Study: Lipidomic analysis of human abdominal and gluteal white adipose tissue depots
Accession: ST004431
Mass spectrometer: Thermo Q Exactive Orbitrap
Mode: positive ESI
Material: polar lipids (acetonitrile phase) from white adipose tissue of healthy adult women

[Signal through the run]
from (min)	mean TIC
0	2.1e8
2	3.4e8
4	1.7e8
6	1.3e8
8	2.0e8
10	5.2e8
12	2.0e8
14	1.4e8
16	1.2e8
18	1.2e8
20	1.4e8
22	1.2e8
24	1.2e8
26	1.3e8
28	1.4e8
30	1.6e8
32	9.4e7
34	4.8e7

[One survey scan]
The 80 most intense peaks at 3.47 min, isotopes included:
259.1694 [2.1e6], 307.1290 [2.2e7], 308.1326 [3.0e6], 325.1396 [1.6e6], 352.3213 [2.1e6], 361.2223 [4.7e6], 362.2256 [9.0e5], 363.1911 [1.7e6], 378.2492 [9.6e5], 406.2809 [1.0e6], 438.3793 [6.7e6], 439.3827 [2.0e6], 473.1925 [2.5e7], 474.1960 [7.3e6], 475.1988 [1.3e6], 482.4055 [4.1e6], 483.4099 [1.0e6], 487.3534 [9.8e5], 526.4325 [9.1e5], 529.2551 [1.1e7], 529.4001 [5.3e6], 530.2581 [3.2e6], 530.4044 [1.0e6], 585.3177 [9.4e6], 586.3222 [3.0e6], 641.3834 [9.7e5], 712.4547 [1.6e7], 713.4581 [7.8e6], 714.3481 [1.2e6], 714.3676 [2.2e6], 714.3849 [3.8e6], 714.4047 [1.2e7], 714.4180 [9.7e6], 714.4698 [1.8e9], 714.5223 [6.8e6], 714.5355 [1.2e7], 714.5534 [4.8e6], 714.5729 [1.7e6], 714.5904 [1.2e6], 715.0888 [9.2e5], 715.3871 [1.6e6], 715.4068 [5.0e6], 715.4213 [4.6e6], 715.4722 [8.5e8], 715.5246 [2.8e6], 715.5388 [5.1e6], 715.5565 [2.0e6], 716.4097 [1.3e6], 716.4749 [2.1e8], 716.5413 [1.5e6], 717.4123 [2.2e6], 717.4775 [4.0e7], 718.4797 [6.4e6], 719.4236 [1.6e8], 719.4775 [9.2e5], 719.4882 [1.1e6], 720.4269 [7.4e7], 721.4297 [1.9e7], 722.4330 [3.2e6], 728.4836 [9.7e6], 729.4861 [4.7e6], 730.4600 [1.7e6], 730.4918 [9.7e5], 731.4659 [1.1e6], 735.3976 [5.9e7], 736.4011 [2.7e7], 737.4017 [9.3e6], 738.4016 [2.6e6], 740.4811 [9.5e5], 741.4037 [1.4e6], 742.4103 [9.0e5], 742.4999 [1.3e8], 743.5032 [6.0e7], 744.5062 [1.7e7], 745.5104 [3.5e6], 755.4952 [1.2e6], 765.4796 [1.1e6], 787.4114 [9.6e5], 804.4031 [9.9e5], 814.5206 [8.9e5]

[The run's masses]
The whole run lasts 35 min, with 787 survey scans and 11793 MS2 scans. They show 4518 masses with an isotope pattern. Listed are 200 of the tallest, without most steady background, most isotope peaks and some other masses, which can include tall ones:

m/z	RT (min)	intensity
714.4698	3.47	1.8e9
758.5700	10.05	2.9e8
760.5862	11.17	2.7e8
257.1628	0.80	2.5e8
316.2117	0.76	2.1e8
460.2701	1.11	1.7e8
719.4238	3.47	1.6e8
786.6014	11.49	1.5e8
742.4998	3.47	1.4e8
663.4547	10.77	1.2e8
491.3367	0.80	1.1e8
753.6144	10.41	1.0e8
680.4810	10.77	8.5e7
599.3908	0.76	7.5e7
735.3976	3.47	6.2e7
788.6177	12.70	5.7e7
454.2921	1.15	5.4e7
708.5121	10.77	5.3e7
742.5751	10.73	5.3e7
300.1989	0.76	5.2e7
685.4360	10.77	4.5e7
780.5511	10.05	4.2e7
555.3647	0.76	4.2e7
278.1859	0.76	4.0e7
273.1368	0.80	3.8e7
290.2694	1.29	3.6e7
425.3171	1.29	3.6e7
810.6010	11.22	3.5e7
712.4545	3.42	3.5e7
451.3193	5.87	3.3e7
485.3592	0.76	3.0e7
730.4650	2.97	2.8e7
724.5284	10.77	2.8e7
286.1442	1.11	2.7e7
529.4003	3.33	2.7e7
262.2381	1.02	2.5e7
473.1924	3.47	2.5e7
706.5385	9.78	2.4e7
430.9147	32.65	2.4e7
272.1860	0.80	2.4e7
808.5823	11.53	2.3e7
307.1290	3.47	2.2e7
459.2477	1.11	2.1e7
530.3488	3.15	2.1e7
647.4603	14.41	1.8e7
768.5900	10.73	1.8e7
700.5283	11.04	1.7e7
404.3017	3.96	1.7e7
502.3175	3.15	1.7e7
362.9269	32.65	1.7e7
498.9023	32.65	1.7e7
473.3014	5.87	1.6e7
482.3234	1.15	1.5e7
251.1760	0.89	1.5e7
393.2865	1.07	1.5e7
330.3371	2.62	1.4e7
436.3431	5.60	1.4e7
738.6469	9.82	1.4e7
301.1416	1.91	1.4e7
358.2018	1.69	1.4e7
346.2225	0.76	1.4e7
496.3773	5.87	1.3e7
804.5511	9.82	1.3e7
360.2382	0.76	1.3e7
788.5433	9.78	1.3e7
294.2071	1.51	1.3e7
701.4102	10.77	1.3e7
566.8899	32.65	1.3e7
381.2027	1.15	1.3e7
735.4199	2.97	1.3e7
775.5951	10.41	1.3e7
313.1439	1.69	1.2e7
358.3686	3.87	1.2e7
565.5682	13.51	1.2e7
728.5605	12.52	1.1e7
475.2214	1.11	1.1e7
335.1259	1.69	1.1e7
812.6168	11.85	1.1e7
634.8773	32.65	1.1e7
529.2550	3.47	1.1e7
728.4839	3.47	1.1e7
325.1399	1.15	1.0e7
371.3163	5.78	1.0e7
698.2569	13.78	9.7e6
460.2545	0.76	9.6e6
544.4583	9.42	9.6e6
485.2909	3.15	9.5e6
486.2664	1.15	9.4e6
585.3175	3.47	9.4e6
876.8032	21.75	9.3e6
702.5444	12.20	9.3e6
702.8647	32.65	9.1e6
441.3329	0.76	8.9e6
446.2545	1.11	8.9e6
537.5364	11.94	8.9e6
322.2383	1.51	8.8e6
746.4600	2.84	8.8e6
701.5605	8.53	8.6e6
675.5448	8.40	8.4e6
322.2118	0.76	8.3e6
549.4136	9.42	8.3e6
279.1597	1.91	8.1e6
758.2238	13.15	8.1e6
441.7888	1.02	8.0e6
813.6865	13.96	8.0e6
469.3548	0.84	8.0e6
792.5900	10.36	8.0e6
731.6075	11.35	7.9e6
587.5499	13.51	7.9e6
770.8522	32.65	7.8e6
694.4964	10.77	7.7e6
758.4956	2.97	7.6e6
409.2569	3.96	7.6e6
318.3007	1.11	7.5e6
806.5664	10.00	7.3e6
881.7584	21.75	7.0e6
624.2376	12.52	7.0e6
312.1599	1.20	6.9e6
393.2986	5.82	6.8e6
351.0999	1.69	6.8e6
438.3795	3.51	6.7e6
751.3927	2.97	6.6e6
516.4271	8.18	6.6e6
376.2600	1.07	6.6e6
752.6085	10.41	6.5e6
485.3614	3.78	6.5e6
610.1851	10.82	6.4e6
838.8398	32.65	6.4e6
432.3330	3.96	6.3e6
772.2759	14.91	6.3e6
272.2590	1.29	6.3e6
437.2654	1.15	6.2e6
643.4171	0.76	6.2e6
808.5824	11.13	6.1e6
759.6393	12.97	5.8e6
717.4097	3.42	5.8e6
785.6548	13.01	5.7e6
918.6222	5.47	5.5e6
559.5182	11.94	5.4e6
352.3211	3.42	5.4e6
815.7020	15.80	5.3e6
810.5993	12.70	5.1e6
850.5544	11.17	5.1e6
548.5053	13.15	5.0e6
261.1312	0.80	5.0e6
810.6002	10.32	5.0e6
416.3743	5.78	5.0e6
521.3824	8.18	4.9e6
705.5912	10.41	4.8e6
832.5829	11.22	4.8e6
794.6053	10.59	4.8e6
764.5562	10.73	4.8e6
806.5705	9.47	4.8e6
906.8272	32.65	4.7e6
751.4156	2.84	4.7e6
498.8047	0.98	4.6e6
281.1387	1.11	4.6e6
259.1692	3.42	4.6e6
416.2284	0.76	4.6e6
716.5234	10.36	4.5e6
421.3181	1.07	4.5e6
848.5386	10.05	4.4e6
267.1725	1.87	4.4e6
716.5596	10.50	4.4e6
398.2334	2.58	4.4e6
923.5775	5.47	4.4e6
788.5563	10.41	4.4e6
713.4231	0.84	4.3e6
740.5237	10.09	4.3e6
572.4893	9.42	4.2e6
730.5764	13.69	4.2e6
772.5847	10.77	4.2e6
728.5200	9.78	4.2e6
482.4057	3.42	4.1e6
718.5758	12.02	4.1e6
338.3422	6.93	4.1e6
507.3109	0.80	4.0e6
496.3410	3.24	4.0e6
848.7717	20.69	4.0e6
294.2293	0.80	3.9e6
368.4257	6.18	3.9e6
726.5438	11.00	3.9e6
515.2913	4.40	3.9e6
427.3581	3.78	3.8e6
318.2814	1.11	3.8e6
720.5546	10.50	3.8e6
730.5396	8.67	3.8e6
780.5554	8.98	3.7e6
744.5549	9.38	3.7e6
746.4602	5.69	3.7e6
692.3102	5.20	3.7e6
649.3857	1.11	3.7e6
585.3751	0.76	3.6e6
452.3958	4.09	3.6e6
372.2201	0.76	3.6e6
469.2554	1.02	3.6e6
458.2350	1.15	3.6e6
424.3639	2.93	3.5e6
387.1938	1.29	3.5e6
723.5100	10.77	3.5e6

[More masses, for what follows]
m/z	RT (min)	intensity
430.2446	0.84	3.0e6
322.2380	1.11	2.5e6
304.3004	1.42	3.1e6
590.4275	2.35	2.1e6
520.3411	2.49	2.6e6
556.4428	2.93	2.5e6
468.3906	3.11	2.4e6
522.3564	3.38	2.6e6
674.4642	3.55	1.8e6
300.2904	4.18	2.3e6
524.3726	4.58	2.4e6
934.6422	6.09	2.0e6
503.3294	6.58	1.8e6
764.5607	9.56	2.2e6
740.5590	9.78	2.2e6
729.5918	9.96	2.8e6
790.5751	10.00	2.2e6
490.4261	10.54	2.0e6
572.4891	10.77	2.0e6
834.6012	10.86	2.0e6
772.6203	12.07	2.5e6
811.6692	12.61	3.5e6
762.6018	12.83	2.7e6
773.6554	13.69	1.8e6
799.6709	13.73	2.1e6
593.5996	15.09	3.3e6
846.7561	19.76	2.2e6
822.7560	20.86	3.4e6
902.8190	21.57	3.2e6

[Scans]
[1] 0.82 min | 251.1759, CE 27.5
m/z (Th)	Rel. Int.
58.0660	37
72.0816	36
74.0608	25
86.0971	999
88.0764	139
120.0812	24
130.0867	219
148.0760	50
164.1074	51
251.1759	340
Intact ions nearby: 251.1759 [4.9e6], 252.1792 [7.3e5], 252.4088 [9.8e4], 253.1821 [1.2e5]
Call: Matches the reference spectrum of Lidocaine-N-Oxide. Formula C14H22N2O2, ion [M+H]+, structure CC[N+]([O-])(CC)CC(=O)Nc1c(C)cccc1C.
Fragment ions:
  58.0660 = C3H8N+
  72.0816 = C4H10N+
  74.0608 = C3H8NO+
  86.0971 = C5H12N+
  88.0764 = C4H10NO+
  120.0812 = C8H10N+
  130.0867 = C6H12NO2+
  148.0760 = C9H10NO+
  164.1074 = C10H14NO+
  251.1759 = precursor

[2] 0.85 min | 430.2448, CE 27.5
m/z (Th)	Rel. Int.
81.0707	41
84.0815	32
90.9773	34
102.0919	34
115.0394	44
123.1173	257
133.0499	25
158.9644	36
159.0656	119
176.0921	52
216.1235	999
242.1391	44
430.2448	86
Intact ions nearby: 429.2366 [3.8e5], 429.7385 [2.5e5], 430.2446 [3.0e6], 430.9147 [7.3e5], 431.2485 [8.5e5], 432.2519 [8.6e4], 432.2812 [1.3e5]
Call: Likely COC(=O)CCC(=O)OCCN1C(C)(C)CC(OC(=O)CCC(=O)OC)CC1(C)C (C21H35NO8, [M+H]+). (p = 0.77). Class: Carboxylic acids and derivatives.
Fragment ions:
  81.0707 = C6H9+
  115.0394 = C5H7O3+
  123.1173 = C9H15+
  159.0656 = C7H11O4+
  176.0921 = C7H14NO4+
  216.1235 = C10H18NO4+
  242.1391 = C12H20NO4+
  430.2448 = precursor
Structure candidates for C21H35NO8 [M+H]+, most likely first:
  77% COC(=O)CCC(=O)OCCN1C(C)(C)CC(OC(=O)CCC(=O)OC)CC1(C)C
  23% something else

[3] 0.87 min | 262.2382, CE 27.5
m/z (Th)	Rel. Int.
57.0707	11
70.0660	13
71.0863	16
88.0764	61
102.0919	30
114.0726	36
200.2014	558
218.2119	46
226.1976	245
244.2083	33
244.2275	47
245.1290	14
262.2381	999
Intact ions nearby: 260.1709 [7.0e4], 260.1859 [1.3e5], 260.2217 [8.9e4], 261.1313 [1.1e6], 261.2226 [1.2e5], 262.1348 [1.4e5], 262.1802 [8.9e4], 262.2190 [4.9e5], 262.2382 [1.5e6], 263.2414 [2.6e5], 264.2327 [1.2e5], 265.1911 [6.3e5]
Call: [M+H]+ of C14H31NO3; best candidate, uncertain: 2-[2-(2-hydroxyethoxy)ethyl-octylamino]ethanol, CCCCCCCCN(CCO)CCOCCO. (p = 0.67). Class: Organonitrogen compounds.
Fragment ions:
  88.0764 = C4H10NO+
  102.0919 = C5H12NO+
  200.2014 = C12H26NO+
  218.2119 = C12H28NO2+
  244.2275 = C14H30NO2+
  262.2381 = precursor
Structure candidates for C14H31NO3 [M+H]+, most likely first:
  67% 2-[2-(2-hydroxyethoxy)ethyl-octylamino]ethanol, CCCCCCCCN(CCO)CCOCCO
  33% something else

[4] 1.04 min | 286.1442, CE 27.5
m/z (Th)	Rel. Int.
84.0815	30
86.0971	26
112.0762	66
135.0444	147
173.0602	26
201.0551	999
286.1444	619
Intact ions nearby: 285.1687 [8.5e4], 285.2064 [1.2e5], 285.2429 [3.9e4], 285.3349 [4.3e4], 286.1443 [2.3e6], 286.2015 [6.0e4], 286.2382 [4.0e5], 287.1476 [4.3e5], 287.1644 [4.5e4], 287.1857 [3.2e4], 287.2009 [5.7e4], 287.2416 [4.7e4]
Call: C17H19NO3, seen as [M+H]+. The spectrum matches Piperine, O=C(C=CC=Cc1ccc2c(c1)OCO2)N1CCCCC1 (MSI level 2).
Fragment ions:
  84.0815 = C5H10N+ tetrahydropyridinium (piperidine type)
  86.0971 = C5H12N+
  112.0762 = C6H10NO+
  135.0444 = C8H7O2+
  173.0602 = C11H9O2+
  201.0551 = C12H9O3+
  286.1444 = precursor

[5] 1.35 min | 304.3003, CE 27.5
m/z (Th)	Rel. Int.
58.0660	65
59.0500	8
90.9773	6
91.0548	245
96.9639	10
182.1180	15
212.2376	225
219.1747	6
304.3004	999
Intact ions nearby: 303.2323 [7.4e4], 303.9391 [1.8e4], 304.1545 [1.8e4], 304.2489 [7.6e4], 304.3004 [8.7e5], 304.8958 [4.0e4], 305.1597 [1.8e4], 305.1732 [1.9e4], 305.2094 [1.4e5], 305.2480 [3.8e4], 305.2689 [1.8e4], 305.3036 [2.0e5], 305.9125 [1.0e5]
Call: [M]+ of C21H38N: Benzododecinium, CCCCCCCCCCCC[N+](C)(C)Cc1ccccc1, or an isomer much like it. (p = 0.98). Class: Benzene and substituted derivatives.
Fragment ions:
  58.0660 = C3H8N+
  91.0548 = C7H7+
  212.2376 = C14H30N+
  304.3004 = precursor

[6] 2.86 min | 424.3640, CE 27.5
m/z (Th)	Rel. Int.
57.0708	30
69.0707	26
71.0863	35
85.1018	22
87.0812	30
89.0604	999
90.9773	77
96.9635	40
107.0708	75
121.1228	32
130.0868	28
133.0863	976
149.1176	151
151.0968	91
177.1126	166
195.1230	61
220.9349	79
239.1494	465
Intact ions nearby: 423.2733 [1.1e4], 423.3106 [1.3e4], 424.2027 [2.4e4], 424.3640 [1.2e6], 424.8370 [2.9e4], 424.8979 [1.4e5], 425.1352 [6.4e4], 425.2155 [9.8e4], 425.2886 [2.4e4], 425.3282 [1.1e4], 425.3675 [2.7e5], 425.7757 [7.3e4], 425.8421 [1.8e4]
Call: [M+NH4]+ of C22H46O6; probably Laureth-5, CCCCCCCCCCCCOCCOCCOCCOCCOCCO or a near isomer. (p = 0.77).
Fragment ions:
  107.0708 = C4H11O3+
  149.1176 = C7H17O3+
  151.0968 = C6H15O4+
  195.1230 = C8H19O5+
  239.1494 = C10H23O6+
Structure candidates for C22H46O6 [M+NH4]+, most likely first:
  24% Laureth-5, CCCCCCCCCCCCOCCOCCOCCOCCOCCO
  17% CCCCCCCCCCC(C)OCCOCCOCCOCCOCCO
  9% CCCCCCCCCC(CC)OCCOCCOCCOCCOCCO
  4% CCCCCCCC(CCCC)OCCOCCOCCOCCOCCO
  46% something else

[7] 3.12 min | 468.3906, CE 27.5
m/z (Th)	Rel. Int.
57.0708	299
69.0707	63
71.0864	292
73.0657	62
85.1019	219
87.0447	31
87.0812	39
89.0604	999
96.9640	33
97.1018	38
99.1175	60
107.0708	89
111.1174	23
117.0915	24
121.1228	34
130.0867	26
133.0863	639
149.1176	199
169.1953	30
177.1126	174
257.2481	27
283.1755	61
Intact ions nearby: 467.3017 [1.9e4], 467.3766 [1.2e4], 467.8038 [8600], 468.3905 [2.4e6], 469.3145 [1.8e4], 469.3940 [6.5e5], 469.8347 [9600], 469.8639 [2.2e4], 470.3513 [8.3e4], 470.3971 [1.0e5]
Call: [M+NH4]+ of C24H50O7; a weak lead is Hexaethylene glycol monododecyl ether, CCCCCCCCCCCCOCCOCCOCCOCCOCCOCCO or something close to it. (p = 0.56). Class: Organooxygen compounds.
Fragment ions:
  57.0708 = C4H9+
  69.0707 = C5H9+
  71.0864 = C5H11+
  73.0657 = C4H9O+
  85.1019 = C6H13+
  99.1175 = C7H15+
  107.0708 = C4H11O3+
  149.1176 = C7H17O3+
  283.1755 = C12H27O7+

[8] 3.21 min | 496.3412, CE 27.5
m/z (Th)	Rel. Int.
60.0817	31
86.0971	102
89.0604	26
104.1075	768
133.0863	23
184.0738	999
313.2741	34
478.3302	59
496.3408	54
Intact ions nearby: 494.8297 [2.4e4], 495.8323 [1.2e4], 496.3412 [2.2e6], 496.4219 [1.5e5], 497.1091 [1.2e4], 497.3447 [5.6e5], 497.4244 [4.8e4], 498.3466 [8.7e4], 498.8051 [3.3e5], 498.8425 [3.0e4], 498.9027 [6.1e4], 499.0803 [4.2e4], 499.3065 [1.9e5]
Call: Lipid: LPC 16:0 (C24H50NO7P, [M+H]+).
Fragment ions:
  86.0971 = C5H12N+
  104.1075 = C5H14NO+
  184.0738 = C5H15NO4P+
  478.3302 = C24H49NO6P+
  496.3408 = precursor

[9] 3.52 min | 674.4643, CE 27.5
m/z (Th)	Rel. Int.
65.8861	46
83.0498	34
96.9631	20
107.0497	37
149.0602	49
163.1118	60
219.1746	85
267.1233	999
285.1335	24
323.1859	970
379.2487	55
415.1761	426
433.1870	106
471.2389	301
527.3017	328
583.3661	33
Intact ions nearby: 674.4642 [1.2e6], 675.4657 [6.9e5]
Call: Likely CC(C)(C)c1cc(CCC(=O)OCC(CO)(CO)COC(=O)CCc2cc(C(C)(C)C)c(O)c(C(C)(C)C)c2)cc(C(C)(C)C)c1O (C39H60O8, [M+NH4]+). (p = 0.77). Class: Benzene and substituted derivatives.
Fragment ions:
  149.0602 = C9H9O2+
  163.1118 = C11H15O+
  219.1746 = C15H23O+
  267.1233 = C14H19O5+
  323.1859 = C18H27O5+
  379.2487 = C22H35O5+
  433.1870 = C23H29O8+
Structure candidates for C39H60O8 [M+NH4]+, most likely first:
  77% CC(C)(C)c1cc(CCC(=O)OCC(CO)(CO)COC(=O)CCc2cc(C(C)(C)C)c(O)c(C(C)(C)C)c2)cc(C(C)(C)C)c1O
  23% something else

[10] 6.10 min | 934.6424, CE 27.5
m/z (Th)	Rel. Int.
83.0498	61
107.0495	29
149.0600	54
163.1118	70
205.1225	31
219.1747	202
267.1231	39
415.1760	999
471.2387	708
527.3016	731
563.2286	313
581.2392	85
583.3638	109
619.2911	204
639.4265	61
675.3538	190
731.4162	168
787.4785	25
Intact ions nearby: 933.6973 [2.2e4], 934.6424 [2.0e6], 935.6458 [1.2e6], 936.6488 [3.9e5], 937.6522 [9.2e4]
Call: [M+NH4]+ of C56H84O10; best candidate, uncertain: CC(C)(C)c1cc(CCC(=O)OCC(CO)(COC(=O)CCc2cc(C(C)(C)C)c(O)c(C(C)(C)C)c2)COC(=O)CCc2cc(C(C)(C)C)c(O)c(C(C)(C)C)c2)cc(C(C)(C)C)c1O. (p = 0.70).
Fragment ions:
  83.0498 = C5H7O+
  149.0600 = C9H9O2+
  163.1118 = C11H15O+
  219.1747 = C15H23O+
  415.1760 = C23H27O7+
  471.2387 = C27H35O7+
  527.3016 = C31H43O7+
  581.2392 = C32H37O10+
  583.3638 = C35H51O7+
  639.4265 = C39H59O7+
Structure candidates for C56H84O10 [M+NH4]+, most likely first:
  70% CC(C)(C)c1cc(CCC(=O)OCC(CO)(COC(=O)CCc2cc(C(C)(C)C)c(O)c(C(C)(C)C)c2)COC(=O)CCc2cc(C(C)(C)C)c(O)c(C(C)(C)C)c2)cc(C(C)(C)C)c1O
  30% something else

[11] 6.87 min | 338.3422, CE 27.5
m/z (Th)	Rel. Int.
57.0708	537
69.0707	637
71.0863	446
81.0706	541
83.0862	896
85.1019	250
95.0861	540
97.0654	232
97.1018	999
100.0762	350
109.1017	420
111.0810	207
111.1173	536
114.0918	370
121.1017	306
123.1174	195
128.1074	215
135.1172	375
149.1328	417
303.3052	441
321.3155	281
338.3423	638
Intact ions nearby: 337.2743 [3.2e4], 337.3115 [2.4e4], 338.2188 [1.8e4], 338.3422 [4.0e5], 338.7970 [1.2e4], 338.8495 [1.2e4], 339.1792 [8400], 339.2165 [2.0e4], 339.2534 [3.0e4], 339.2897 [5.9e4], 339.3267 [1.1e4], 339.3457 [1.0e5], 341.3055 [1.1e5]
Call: FA 22:1 amide, C22H43NO, [M+H]+ (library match). (fatty acid amide).
Fragment ions:
  57.0708 = C4H9+
  69.0707 = C5H9+
  71.0863 = C5H11+
  81.0706 = C6H9+
  83.0862 = C6H11+
  85.1019 = C6H13+
  95.0861 = C7H11+
  97.0654 = C6H9O+
  97.1018 = C7H13+
  100.0762 = C5H10NO+
  109.1017 = C8H13+
  111.0810 = C7H11O+
  111.1173 = C8H15+
  114.0918 = C6H12NO+
  121.1017 = C9H13+
  123.1174 = C9H15+
  128.1074 = C7H14NO+
  135.1172 = C10H15+
  149.1328 = C11H17+
  303.3052 = C22H39+
  321.3155 = C22H41O+
  338.3423 = precursor

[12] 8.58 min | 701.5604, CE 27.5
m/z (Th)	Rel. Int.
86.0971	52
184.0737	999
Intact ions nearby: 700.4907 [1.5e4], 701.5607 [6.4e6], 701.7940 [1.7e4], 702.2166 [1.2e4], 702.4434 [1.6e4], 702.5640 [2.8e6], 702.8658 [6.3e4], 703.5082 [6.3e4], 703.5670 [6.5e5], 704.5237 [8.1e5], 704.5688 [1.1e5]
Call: sphingomyelin; SM 34:2;O2; C39H77N2O6P; [M+H]+.
Fragment ions:
  86.0971 = C5H12N+
  184.0737 = C5H15NO4P+

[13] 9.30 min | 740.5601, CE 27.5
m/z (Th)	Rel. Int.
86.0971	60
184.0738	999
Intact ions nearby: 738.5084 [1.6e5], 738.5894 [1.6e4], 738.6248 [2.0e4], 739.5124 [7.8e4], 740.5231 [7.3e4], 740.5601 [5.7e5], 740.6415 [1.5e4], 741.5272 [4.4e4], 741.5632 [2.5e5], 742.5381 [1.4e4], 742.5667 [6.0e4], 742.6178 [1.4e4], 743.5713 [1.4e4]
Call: Level 3: PC O-34:4 | C42H78NO7P | [M+H]+. Only the total of carbons and double bonds is known.
Fragment ions:
  86.0971 = C5H12N+
  184.0738 = C5H15NO4P+

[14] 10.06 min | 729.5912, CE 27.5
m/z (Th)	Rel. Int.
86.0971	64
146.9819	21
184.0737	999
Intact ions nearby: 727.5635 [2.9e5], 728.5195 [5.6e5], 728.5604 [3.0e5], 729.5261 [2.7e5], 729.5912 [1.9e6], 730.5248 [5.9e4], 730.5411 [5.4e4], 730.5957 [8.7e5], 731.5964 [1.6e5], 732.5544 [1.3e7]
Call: Lipid SM 36:2;O2 (C41H81N2O6P, [M+H]+); chains and positions are not fixed. (p = 0.99).
Fragment ions:
  86.0971 = C5H12N+
  184.0737 = C5H15NO4P+

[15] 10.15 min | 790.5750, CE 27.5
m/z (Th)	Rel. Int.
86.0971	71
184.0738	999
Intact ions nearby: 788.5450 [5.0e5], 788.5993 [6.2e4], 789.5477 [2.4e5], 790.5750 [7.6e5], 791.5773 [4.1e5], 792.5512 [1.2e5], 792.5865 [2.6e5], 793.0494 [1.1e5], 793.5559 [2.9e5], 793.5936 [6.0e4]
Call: [M+H]+ of PC O-38:7, C46H80NO7P (rule-based lipid annotation).
Fragment ions:
  86.0971 = C5H12N+
  184.0738 = C5H15NO4P+

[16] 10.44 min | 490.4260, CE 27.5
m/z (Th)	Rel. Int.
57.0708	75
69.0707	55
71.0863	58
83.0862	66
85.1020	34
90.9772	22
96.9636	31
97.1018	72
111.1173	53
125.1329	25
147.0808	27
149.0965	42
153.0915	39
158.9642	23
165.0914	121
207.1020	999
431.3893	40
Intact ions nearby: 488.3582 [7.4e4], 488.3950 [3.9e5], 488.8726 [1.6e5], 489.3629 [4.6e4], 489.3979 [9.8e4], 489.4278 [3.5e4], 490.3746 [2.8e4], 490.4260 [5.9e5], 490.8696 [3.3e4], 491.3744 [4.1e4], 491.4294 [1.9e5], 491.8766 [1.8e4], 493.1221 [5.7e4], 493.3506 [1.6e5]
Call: [M+NH4]+ of alpha-TOCHOPHERYL ACETATE (C31H52O3); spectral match. c12c(C)c(OC(C)=O)c(C)c(C)c1OC(C)(CCCC(C)CCCC(C)CCCC(C)C)CC2 Chain, branch and double-bond positions are not determined. Belongs to Lipids and lipid-like molecules > Prenol lipids.
Fragment ions:
  57.0708 = C4H9+
  69.0707 = C5H9+
  71.0863 = C5H11+
  83.0862 = C6H11+
  85.1020 = C6H13+
  97.1018 = C7H13+
  111.1173 = C8H15+
  125.1329 = C9H17+
  147.0808 = C10H11O+
  149.0965 = C10H13O+
  153.0915 = C9H13O2+
  165.0914 = C10H13O2+
  207.1020 = C12H15O3+
  431.3893 = C29H51O2+

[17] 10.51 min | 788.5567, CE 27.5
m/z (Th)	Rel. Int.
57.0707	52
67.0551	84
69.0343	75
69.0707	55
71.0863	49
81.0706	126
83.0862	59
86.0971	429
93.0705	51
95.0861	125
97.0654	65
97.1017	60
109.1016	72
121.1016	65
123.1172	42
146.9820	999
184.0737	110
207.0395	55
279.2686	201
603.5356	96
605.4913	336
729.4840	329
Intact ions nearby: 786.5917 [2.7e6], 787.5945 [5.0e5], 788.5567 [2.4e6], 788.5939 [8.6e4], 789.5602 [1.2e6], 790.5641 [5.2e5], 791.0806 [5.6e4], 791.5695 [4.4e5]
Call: Probably PC O-36:5, C44H80NO7P, as [M+Na]+. (p = 0.81).
Fragment ions:
  57.0707 = C4H9+
  67.0551 = C5H7+
  69.0343 = C4H5O+
  69.0707 = C5H9+
  71.0863 = C5H11+
  81.0706 = C6H9+
  83.0862 = C6H11+
  86.0971 = C5H12N+
  93.0705 = C7H9+
  95.0861 = C7H11+
  97.0654 = C6H9O+
  97.1017 = C7H13+
  109.1016 = C8H13+
  121.1016 = C9H13+
  123.1172 = C9H15+
  146.9820 = C2H5NaO4P+
  207.0395 = C5H13NaO5P+
  279.2686 = C19H35O+
  729.4840 = C41H71NaO7P+

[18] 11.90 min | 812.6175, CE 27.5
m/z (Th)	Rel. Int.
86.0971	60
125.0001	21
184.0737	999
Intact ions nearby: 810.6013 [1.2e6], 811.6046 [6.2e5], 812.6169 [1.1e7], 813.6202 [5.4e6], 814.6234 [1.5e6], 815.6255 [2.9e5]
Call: Lipid PC 38:3 (C46H86NO8P, [M+H]+); chains and positions are not fixed. (p = 0.97).
Fragment ions:
  86.0971 = C5H12N+
  184.0737 = C5H15NO4P+

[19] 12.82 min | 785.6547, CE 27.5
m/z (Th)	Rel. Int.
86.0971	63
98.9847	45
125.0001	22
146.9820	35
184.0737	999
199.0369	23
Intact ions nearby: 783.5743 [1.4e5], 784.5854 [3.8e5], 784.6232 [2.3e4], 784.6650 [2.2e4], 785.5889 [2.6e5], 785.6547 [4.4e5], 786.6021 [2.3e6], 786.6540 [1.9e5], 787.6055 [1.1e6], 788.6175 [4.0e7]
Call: Lipid SM 40:2;O2 (C45H89N2O6P, [M+H]+); chains and positions are not fixed. (p = 0.97).
Fragment ions:
  86.0971 = C5H12N+
  98.9847 = H4O4P+
  184.0737 = C5H15NO4P+

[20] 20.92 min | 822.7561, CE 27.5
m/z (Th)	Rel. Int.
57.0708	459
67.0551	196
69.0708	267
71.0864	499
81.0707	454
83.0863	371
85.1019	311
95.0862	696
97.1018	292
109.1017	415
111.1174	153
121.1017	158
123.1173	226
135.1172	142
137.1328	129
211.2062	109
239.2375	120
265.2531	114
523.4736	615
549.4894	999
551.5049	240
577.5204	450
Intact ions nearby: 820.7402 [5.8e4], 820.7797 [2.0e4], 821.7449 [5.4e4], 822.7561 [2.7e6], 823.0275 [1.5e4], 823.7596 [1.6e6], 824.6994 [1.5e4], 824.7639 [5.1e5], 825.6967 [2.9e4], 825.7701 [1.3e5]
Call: Level 3: TG 48:1 | C51H96O6 | [M+NH4]+.
Fragment ions:
  57.0708 = C4H9+
  67.0551 = C5H7+
  69.0708 = C5H9+
  71.0864 = C5H11+
  81.0707 = C6H9+
  83.0863 = C6H11+
  85.1019 = C6H13+
  95.0862 = C7H11+
  97.1018 = C7H13+
  109.1017 = C8H13+
  111.1174 = C8H15+
  121.1017 = C9H13+
  123.1173 = C9H15+
  135.1172 = C10H15+
  137.1328 = C10H17+
  211.2062 = C14H27O+
  239.2375 = C16H31O+
  265.2531 = C18H33O+
  523.4736 = C33H63O4+
  549.4894 = C35H65O4+
  551.5049 = C35H67O4+
  577.5204 = C37H69O4+

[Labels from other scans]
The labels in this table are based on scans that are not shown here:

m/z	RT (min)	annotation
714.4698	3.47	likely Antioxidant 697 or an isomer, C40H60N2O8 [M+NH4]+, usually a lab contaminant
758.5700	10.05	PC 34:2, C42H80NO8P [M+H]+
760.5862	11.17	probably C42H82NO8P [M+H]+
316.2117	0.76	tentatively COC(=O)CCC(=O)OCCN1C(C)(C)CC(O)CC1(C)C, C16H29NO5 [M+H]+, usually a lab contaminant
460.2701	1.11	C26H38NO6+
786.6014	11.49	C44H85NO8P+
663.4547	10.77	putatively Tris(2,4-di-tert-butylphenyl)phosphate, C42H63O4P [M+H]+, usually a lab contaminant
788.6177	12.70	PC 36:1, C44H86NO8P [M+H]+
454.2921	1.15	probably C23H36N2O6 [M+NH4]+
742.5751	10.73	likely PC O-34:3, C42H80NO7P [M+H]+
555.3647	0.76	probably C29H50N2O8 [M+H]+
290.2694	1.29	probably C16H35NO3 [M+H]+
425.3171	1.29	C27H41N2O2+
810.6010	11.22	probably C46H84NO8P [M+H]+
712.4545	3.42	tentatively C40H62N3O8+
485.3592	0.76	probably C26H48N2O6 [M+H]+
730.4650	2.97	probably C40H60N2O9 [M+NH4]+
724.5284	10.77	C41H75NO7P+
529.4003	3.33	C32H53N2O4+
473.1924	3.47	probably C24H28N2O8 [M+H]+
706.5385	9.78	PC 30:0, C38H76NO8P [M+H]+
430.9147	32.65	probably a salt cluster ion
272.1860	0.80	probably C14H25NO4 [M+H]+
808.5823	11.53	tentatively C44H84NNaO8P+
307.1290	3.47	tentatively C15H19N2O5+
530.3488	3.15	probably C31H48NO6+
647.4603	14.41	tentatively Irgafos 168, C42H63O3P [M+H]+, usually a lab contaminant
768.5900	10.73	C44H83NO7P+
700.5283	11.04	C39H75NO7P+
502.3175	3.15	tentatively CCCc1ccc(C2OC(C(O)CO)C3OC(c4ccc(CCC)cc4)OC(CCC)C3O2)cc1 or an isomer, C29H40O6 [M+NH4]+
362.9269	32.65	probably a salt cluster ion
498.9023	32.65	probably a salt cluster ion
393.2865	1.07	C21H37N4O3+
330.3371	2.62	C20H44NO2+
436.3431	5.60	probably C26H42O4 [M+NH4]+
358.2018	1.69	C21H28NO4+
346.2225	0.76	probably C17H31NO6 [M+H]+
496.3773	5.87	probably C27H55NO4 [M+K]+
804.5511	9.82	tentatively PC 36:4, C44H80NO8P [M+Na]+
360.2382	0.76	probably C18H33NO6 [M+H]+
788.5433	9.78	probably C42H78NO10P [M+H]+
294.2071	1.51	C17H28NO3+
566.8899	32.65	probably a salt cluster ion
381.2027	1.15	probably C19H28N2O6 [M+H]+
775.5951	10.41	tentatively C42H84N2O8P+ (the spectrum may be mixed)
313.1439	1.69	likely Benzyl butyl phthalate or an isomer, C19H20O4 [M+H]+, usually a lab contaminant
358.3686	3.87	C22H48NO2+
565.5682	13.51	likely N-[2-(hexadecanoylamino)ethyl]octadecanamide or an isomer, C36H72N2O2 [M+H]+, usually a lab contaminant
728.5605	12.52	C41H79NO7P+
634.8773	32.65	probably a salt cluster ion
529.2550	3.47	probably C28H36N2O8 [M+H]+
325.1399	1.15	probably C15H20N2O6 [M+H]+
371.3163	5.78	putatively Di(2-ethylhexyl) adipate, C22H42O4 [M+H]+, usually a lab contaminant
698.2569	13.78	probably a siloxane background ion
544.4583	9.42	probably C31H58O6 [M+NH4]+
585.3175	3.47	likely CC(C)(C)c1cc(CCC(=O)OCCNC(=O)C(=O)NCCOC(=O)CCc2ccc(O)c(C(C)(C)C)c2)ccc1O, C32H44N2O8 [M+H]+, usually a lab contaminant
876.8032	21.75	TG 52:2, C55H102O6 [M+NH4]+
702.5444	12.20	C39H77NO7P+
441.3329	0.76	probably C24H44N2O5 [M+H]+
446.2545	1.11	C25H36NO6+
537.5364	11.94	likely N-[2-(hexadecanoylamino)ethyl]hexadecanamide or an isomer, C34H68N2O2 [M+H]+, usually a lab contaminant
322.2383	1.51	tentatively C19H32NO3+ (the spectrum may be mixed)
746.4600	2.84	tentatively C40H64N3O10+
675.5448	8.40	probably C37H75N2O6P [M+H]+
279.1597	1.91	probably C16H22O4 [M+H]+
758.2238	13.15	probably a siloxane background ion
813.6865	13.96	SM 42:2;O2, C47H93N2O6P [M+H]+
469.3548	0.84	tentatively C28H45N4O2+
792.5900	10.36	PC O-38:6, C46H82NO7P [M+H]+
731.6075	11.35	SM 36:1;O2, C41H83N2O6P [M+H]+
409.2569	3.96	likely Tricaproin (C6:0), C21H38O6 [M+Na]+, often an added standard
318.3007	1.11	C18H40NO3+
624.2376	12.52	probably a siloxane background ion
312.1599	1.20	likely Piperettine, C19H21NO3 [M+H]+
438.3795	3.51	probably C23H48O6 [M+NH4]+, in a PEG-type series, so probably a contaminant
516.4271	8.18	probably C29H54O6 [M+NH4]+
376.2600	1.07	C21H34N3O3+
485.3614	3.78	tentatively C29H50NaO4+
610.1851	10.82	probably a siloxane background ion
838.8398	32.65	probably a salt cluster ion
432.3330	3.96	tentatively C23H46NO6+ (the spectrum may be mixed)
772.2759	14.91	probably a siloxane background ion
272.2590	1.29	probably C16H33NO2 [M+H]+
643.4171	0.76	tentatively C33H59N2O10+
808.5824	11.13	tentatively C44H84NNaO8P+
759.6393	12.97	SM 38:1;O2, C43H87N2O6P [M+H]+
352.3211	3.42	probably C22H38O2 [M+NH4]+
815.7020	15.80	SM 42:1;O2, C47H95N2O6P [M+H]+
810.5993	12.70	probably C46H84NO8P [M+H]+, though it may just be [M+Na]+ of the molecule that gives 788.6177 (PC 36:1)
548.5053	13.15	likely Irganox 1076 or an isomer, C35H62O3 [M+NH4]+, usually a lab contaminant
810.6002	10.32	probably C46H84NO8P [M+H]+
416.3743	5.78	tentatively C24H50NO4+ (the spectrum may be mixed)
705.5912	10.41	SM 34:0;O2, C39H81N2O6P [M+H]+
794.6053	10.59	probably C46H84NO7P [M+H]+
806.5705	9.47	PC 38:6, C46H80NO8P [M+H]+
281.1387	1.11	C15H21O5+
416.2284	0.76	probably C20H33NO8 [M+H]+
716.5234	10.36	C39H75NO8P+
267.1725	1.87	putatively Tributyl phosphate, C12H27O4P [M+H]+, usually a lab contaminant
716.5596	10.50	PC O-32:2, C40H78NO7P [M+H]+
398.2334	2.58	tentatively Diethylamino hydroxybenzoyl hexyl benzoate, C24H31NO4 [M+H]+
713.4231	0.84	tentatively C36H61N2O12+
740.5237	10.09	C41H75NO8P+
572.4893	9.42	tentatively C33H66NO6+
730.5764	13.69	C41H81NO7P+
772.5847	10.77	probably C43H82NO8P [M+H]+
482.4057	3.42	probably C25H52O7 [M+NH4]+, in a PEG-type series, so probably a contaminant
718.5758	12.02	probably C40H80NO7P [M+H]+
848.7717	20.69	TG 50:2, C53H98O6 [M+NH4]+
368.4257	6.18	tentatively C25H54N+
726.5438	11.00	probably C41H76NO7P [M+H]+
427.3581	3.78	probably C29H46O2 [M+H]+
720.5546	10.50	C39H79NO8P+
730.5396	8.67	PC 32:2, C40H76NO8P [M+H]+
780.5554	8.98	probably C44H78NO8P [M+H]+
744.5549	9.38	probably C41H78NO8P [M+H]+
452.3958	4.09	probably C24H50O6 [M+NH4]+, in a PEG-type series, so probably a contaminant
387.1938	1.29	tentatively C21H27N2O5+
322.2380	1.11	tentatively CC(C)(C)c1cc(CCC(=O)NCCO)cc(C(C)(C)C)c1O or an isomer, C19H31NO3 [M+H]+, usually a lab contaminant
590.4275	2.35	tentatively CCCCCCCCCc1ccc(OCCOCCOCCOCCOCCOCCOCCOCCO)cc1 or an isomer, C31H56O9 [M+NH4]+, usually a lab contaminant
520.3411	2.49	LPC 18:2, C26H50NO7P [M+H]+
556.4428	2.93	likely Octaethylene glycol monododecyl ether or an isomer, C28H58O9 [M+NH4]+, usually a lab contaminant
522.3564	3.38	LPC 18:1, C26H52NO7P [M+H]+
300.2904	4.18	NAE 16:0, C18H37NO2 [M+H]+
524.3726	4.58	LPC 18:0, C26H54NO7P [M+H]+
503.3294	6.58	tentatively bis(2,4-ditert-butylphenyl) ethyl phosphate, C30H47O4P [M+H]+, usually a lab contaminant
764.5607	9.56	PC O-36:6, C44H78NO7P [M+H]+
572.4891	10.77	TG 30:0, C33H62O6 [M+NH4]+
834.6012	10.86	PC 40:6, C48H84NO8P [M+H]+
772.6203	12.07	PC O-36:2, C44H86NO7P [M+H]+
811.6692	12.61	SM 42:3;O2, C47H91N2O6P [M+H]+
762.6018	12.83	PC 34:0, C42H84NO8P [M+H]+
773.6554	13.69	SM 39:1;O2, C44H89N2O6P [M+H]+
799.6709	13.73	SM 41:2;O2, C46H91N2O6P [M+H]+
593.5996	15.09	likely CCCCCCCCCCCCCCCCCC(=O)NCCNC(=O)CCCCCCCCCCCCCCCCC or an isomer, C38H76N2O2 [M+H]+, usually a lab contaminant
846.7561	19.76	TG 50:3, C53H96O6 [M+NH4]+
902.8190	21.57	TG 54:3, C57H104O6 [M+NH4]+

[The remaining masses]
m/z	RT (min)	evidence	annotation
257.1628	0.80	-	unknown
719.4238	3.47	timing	probably [M+Na]+ of the molecule that gives 714.4698 (likely Antioxidant 697 or an isomer), usually a lab contaminant
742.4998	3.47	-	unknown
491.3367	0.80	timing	probably [M+Na]+ of the molecule that gives 469.3548 (tentatively C28H44N4O2)
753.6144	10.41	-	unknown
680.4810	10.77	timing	probably [M+NH4]+ of the molecule that gives 663.4547 (putatively Tris(2,4-di-tert-butylphenyl)phosphate), usually a lab contaminant
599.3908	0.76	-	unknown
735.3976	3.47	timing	probably [M+K]+ of the molecule that gives 714.4698 (likely Antioxidant 697 or an isomer), usually a lab contaminant
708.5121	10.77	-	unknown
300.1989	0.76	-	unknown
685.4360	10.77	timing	probably [M+Na]+ of the molecule that gives 663.4547 (putatively Tris(2,4-di-tert-butylphenyl)phosphate), usually a lab contaminant
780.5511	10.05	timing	probably [M+Na]+ of the molecule that gives 758.5700 (PC 34:2)
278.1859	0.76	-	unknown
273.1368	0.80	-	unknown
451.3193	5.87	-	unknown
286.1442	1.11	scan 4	putatively Piperine, C17H19NO3 [M+H]+
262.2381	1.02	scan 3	tentatively 2-[2-(2-hydroxyethoxy)ethyl-octylamino]ethanol, C14H31NO3 [M+H]+, usually a lab contaminant
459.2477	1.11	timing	probably [M+Na]+ of the molecule that gives 454.2921 (C23H36N2O6)
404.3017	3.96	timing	probably [M+NH4]+ of the molecule that gives 409.2569 (likely Tricaproin (C6:0)), often an added standard
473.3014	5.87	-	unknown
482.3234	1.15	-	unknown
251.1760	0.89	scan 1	putatively Lidocaine-N-Oxide, C14H22N2O2 [M+H]+
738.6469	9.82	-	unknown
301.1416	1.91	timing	probably [M+Na]+ of the molecule that gives 279.1597 (C16H22O4)
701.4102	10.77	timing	probably [M+K]+ of the molecule that gives 663.4547 (putatively Tris(2,4-di-tert-butylphenyl)phosphate), usually a lab contaminant
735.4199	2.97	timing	probably [M+Na]+ of the molecule that gives 730.4650 (C40H60N2O9)
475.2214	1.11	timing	probably [M+K]+ of the molecule that gives 454.2921 (C23H36N2O6)
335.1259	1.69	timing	probably [M+Na]+ of the molecule that gives 313.1439 (likely Benzyl butyl phthalate or an isomer), usually a lab contaminant
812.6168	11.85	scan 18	PC 38:3, C46H86NO8P [M+H]+
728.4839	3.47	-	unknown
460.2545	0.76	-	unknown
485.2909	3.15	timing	probably [M+H]+ of the molecule that gives 502.3175 (C29H40O6)
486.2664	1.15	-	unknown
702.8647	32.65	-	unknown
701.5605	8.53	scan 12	SM 34:2;O2, C39H77N2O6P [M+H]+
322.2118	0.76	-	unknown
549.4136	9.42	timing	probably [M+Na]+ of the molecule that gives 544.4583 (C31H58O6)
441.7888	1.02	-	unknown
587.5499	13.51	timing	probably [M+Na]+ of the molecule that gives 565.5682 (likely N-[2-(hexadecanoylamino)ethyl]octadecanamide or an isomer), usually a lab contaminant
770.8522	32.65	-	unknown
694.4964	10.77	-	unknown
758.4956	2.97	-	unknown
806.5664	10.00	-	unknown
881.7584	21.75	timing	probably [M+Na]+ of the molecule that gives 876.8032 (TG 52:2)
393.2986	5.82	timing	probably [M+Na]+ of the molecule that gives 371.3163 (putatively Di(2-ethylhexyl) adipate), usually a lab contaminant
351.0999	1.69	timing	probably [M+K]+ of the molecule that gives 313.1439 (likely Benzyl butyl phthalate or an isomer), usually a lab contaminant
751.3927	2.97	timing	probably [M+K]+ of the molecule that gives 730.4650 (C40H60N2O9)
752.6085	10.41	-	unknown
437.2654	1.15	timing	probably [M+H]+ of the molecule that gives 454.2921 (C23H36N2O6)
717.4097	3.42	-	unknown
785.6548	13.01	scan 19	SM 40:2;O2, C45H89N2O6P [M+H]+
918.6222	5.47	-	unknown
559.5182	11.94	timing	probably [M+Na]+ of the molecule that gives 537.5364 (likely N-[2-(hexadecanoylamino)ethyl]hexadecanamide or an isomer), usually a lab contaminant
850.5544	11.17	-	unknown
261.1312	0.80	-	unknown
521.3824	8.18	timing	probably [M+Na]+ of the molecule that gives 516.4271 (C29H54O6)
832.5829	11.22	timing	probably [M+Na]+ of the molecule that gives 810.6010 (C46H84NO8P)
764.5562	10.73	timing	probably [M+Na]+ of the molecule that gives 742.5751 (likely PC O-34:3)
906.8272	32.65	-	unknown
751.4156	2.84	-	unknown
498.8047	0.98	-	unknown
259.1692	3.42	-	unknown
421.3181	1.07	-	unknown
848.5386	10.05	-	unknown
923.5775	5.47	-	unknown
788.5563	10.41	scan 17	likely PC O-36:5, C44H80NO7P [M+Na]+
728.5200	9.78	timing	probably [M+Na]+ of the molecule that gives 706.5385 (PC 30:0)
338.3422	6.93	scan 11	putatively FA 22:1 amide, C22H43NO [M+H]+, usually a lab contaminant
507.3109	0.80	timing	probably [M+K]+ of the molecule that gives 469.3548 (tentatively C28H44N4O2)
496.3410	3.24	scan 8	LPC 16:0, C24H50NO7P [M+H]+
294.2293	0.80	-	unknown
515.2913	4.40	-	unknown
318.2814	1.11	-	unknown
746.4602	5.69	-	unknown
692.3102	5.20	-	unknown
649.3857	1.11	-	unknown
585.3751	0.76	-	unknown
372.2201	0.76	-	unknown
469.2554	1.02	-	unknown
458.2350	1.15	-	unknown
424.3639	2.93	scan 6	likely Laureth-5 or an isomer, C22H46O6 [M+NH4]+, usually a lab contaminant
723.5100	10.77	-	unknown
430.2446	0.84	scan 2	likely COC(=O)CCC(=O)OCCN1C(C)(C)CC(OC(=O)CCC(=O)OC)CC1(C)C, C21H35NO8 [M+H]+, usually a lab contaminant
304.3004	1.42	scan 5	Benzododecinium or an isomer, C21H38N [M]+, usually a lab contaminant
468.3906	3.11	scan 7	tentatively Hexaethylene glycol monododecyl ether or an isomer, C24H50O7 [M+NH4]+, usually a lab contaminant
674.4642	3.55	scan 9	likely CC(C)(C)c1cc(CCC(=O)OCC(CO)(CO)COC(=O)CCc2cc(C(C)(C)C)c(O)c(C(C)(C)C)c2)cc(C(C)(C)C)c1O, C39H60O8 [M+NH4]+, usually a lab contaminant
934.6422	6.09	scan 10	tentatively CC(C)(C)c1cc(CCC(=O)OCC(CO)(COC(=O)CCc2cc(C(C)(C)C)c(O)c(C(C)(C)C)c2)COC(=O)CCc2cc(C(C)(C)C)c(O)c(C(C)(C)C)c2)cc(C(C)(C)C)c1O, C56H84O10 [M+NH4]+, usually a lab contaminant
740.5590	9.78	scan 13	PC O-34:4, C42H78NO7P [M+H]+
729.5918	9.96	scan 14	SM 36:2;O2, C41H81N2O6P [M+H]+
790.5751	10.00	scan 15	PC O-38:7, C46H80NO7P [M+H]+
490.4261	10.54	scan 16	putatively alpha-TOCHOPHERYL ACETATE or an isomer, C31H52O3 [M+NH4]+
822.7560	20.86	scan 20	TG 48:1, C51H96O6 [M+NH4]+

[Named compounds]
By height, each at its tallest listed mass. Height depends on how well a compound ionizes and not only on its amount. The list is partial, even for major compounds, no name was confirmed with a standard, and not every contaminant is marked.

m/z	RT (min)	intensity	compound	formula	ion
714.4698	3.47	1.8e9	likely Antioxidant 697 or an isomer, usually a lab contaminant	C40H60N2O8	[M+NH4]+
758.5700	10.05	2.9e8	PC 34:2	C42H80NO8P	[M+H]+
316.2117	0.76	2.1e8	tentatively COC(=O)CCC(=O)OCCN1C(C)(C)CC(O)CC1(C)C, usually a lab contaminant	C16H29NO5	[M+H]+
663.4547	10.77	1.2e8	putatively Tris(2,4-di-tert-butylphenyl)phosphate, usually a lab contaminant	C42H63O4P	[M+H]+
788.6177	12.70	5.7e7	PC 36:1	C44H86NO8P	[M+H]+
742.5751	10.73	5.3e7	likely PC O-34:3	C42H80NO7P	[M+H]+
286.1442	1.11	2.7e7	putatively Piperine	C17H19NO3	[M+H]+
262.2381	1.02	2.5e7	tentatively 2-[2-(2-hydroxyethoxy)ethyl-octylamino]ethanol, usually a lab contaminant	C14H31NO3	[M+H]+
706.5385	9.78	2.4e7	PC 30:0	C38H76NO8P	[M+H]+
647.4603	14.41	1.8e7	tentatively Irgafos 168, usually a lab contaminant	C42H63O3P	[M+H]+
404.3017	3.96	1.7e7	likely Tricaproin (C6:0), often an added standard	C21H38O6	probably [M+NH4]+
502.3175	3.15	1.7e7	tentatively CCCc1ccc(C2OC(C(O)CO)C3OC(c4ccc(CCC)cc4)OC(CCC)C3O2)cc1 or an isomer	C29H40O6	[M+NH4]+
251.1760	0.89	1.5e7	putatively Lidocaine-N-Oxide	C14H22N2O2	[M+H]+
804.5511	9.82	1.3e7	tentatively PC 36:4	C44H80NO8P	[M+Na]+
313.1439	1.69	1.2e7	likely Benzyl butyl phthalate or an isomer, usually a lab contaminant	C19H20O4	[M+H]+
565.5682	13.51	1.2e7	likely N-[2-(hexadecanoylamino)ethyl]octadecanamide or an isomer, usually a lab contaminant	C36H72N2O2	[M+H]+
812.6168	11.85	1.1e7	PC 38:3	C46H86NO8P	[M+H]+
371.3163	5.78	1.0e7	putatively Di(2-ethylhexyl) adipate, usually a lab contaminant	C22H42O4	[M+H]+
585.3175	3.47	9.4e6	likely CC(C)(C)c1cc(CCC(=O)OCCNC(=O)C(=O)NCCOC(=O)CCc2ccc(O)c(C(C)(C)C)c2)ccc1O, usually a lab contaminant	C32H44N2O8	[M+H]+
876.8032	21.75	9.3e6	TG 52:2	C55H102O6	[M+NH4]+
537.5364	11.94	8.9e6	likely N-[2-(hexadecanoylamino)ethyl]hexadecanamide or an isomer, usually a lab contaminant	C34H68N2O2	[M+H]+
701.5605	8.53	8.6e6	SM 34:2;O2	C39H77N2O6P	[M+H]+
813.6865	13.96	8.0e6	SM 42:2;O2	C47H93N2O6P	[M+H]+
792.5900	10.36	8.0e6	PC O-38:6	C46H82NO7P	[M+H]+
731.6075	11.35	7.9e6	SM 36:1;O2	C41H83N2O6P	[M+H]+
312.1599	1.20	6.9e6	likely Piperettine	C19H21NO3	[M+H]+
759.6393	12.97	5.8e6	SM 38:1;O2	C43H87N2O6P	[M+H]+
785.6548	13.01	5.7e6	SM 40:2;O2	C45H89N2O6P	[M+H]+
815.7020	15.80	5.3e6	SM 42:1;O2	C47H95N2O6P	[M+H]+
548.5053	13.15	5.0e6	likely Irganox 1076 or an isomer, usually a lab contaminant	C35H62O3	[M+NH4]+
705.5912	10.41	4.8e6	SM 34:0;O2	C39H81N2O6P	[M+H]+
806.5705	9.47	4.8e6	PC 38:6	C46H80NO8P	[M+H]+
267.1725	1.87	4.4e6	putatively Tributyl phosphate, usually a lab contaminant	C12H27O4P	[M+H]+
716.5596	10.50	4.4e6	PC O-32:2	C40H78NO7P	[M+H]+
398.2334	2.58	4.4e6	tentatively Diethylamino hydroxybenzoyl hexyl benzoate	C24H31NO4	[M+H]+
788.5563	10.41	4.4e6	likely PC O-36:5	C44H80NO7P	[M+Na]+
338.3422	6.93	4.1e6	putatively FA 22:1 amide, usually a lab contaminant	C22H43NO	[M+H]+
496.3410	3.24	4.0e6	LPC 16:0	C24H50NO7P	[M+H]+
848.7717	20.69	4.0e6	TG 50:2	C53H98O6	[M+NH4]+
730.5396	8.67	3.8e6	PC 32:2	C40H76NO8P	[M+H]+
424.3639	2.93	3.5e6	likely Laureth-5 or an isomer, usually a lab contaminant	C22H46O6	[M+NH4]+
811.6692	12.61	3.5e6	SM 42:3;O2	C47H91N2O6P	[M+H]+
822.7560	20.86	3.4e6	TG 48:1	C51H96O6	[M+NH4]+
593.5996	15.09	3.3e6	likely CCCCCCCCCCCCCCCCCC(=O)NCCNC(=O)CCCCCCCCCCCCCCCCC or an isomer, usually a lab contaminant	C38H76N2O2	[M+H]+
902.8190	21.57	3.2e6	TG 54:3	C57H104O6	[M+NH4]+
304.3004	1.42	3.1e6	Benzododecinium or an isomer, usually a lab contaminant	C21H38N	[M]+
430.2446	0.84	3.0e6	likely COC(=O)CCC(=O)OCCN1C(C)(C)CC(OC(=O)CCC(=O)OC)CC1(C)C, usually a lab contaminant	C21H35NO8	[M+H]+
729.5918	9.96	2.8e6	SM 36:2;O2	C41H81N2O6P	[M+H]+
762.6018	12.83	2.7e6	PC 34:0	C42H84NO8P	[M+H]+
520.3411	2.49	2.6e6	LPC 18:2	C26H50NO7P	[M+H]+
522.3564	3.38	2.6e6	LPC 18:1	C26H52NO7P	[M+H]+
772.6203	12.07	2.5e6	PC O-36:2	C44H86NO7P	[M+H]+
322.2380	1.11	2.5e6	tentatively CC(C)(C)c1cc(CCC(=O)NCCO)cc(C(C)(C)C)c1O or an isomer, usually a lab contaminant	C19H31NO3	[M+H]+
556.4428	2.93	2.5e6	likely Octaethylene glycol monododecyl ether or an isomer, usually a lab contaminant	C28H58O9	[M+NH4]+
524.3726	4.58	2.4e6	LPC 18:0	C26H54NO7P	[M+H]+
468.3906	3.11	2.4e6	tentatively Hexaethylene glycol monododecyl ether or an isomer, usually a lab contaminant	C24H50O7	[M+NH4]+
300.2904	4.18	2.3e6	NAE 16:0	C18H37NO2	[M+H]+
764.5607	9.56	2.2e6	PC O-36:6	C44H78NO7P	[M+H]+
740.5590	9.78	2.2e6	PC O-34:4	C42H78NO7P	[M+H]+
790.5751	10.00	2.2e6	PC O-38:7	C46H80NO7P	[M+H]+
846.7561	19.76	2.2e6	TG 50:3	C53H96O6	[M+NH4]+
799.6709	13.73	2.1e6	SM 41:2;O2	C46H91N2O6P	[M+H]+
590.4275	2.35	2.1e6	tentatively CCCCCCCCCc1ccc(OCCOCCOCCOCCOCCOCCOCCOCCO)cc1 or an isomer, usually a lab contaminant	C31H56O9	[M+NH4]+
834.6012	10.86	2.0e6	PC 40:6	C48H84NO8P	[M+H]+
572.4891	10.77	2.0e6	TG 30:0	C33H62O6	[M+NH4]+
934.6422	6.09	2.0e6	tentatively CC(C)(C)c1cc(CCC(=O)OCC(CO)(COC(=O)CCc2cc(C(C)(C)C)c(O)c(C(C)(C)C)c2)COC(=O)CCc2cc(C(C)(C)C)c(O)c(C(C)(C)C)c2)cc(C(C)(C)C)c1O, usually a lab contaminant	C56H84O10	[M+NH4]+
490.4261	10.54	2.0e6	putatively alpha-TOCHOPHERYL ACETATE or an isomer	C31H52O3	[M+NH4]+
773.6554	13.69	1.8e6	SM 39:1;O2	C44H89N2O6P	[M+H]+
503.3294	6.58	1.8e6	tentatively bis(2,4-ditert-butylphenyl) ethyl phosphate, usually a lab contaminant	C30H47O4P	[M+H]+
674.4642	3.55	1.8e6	likely CC(C)(C)c1cc(CCC(=O)OCC(CO)(CO)COC(=O)CCc2cc(C(C)(C)C)c(O)c(C(C)(C)C)c2)cc(C(C)(C)C)c1O, usually a lab contaminant	C39H60O8	[M+NH4]+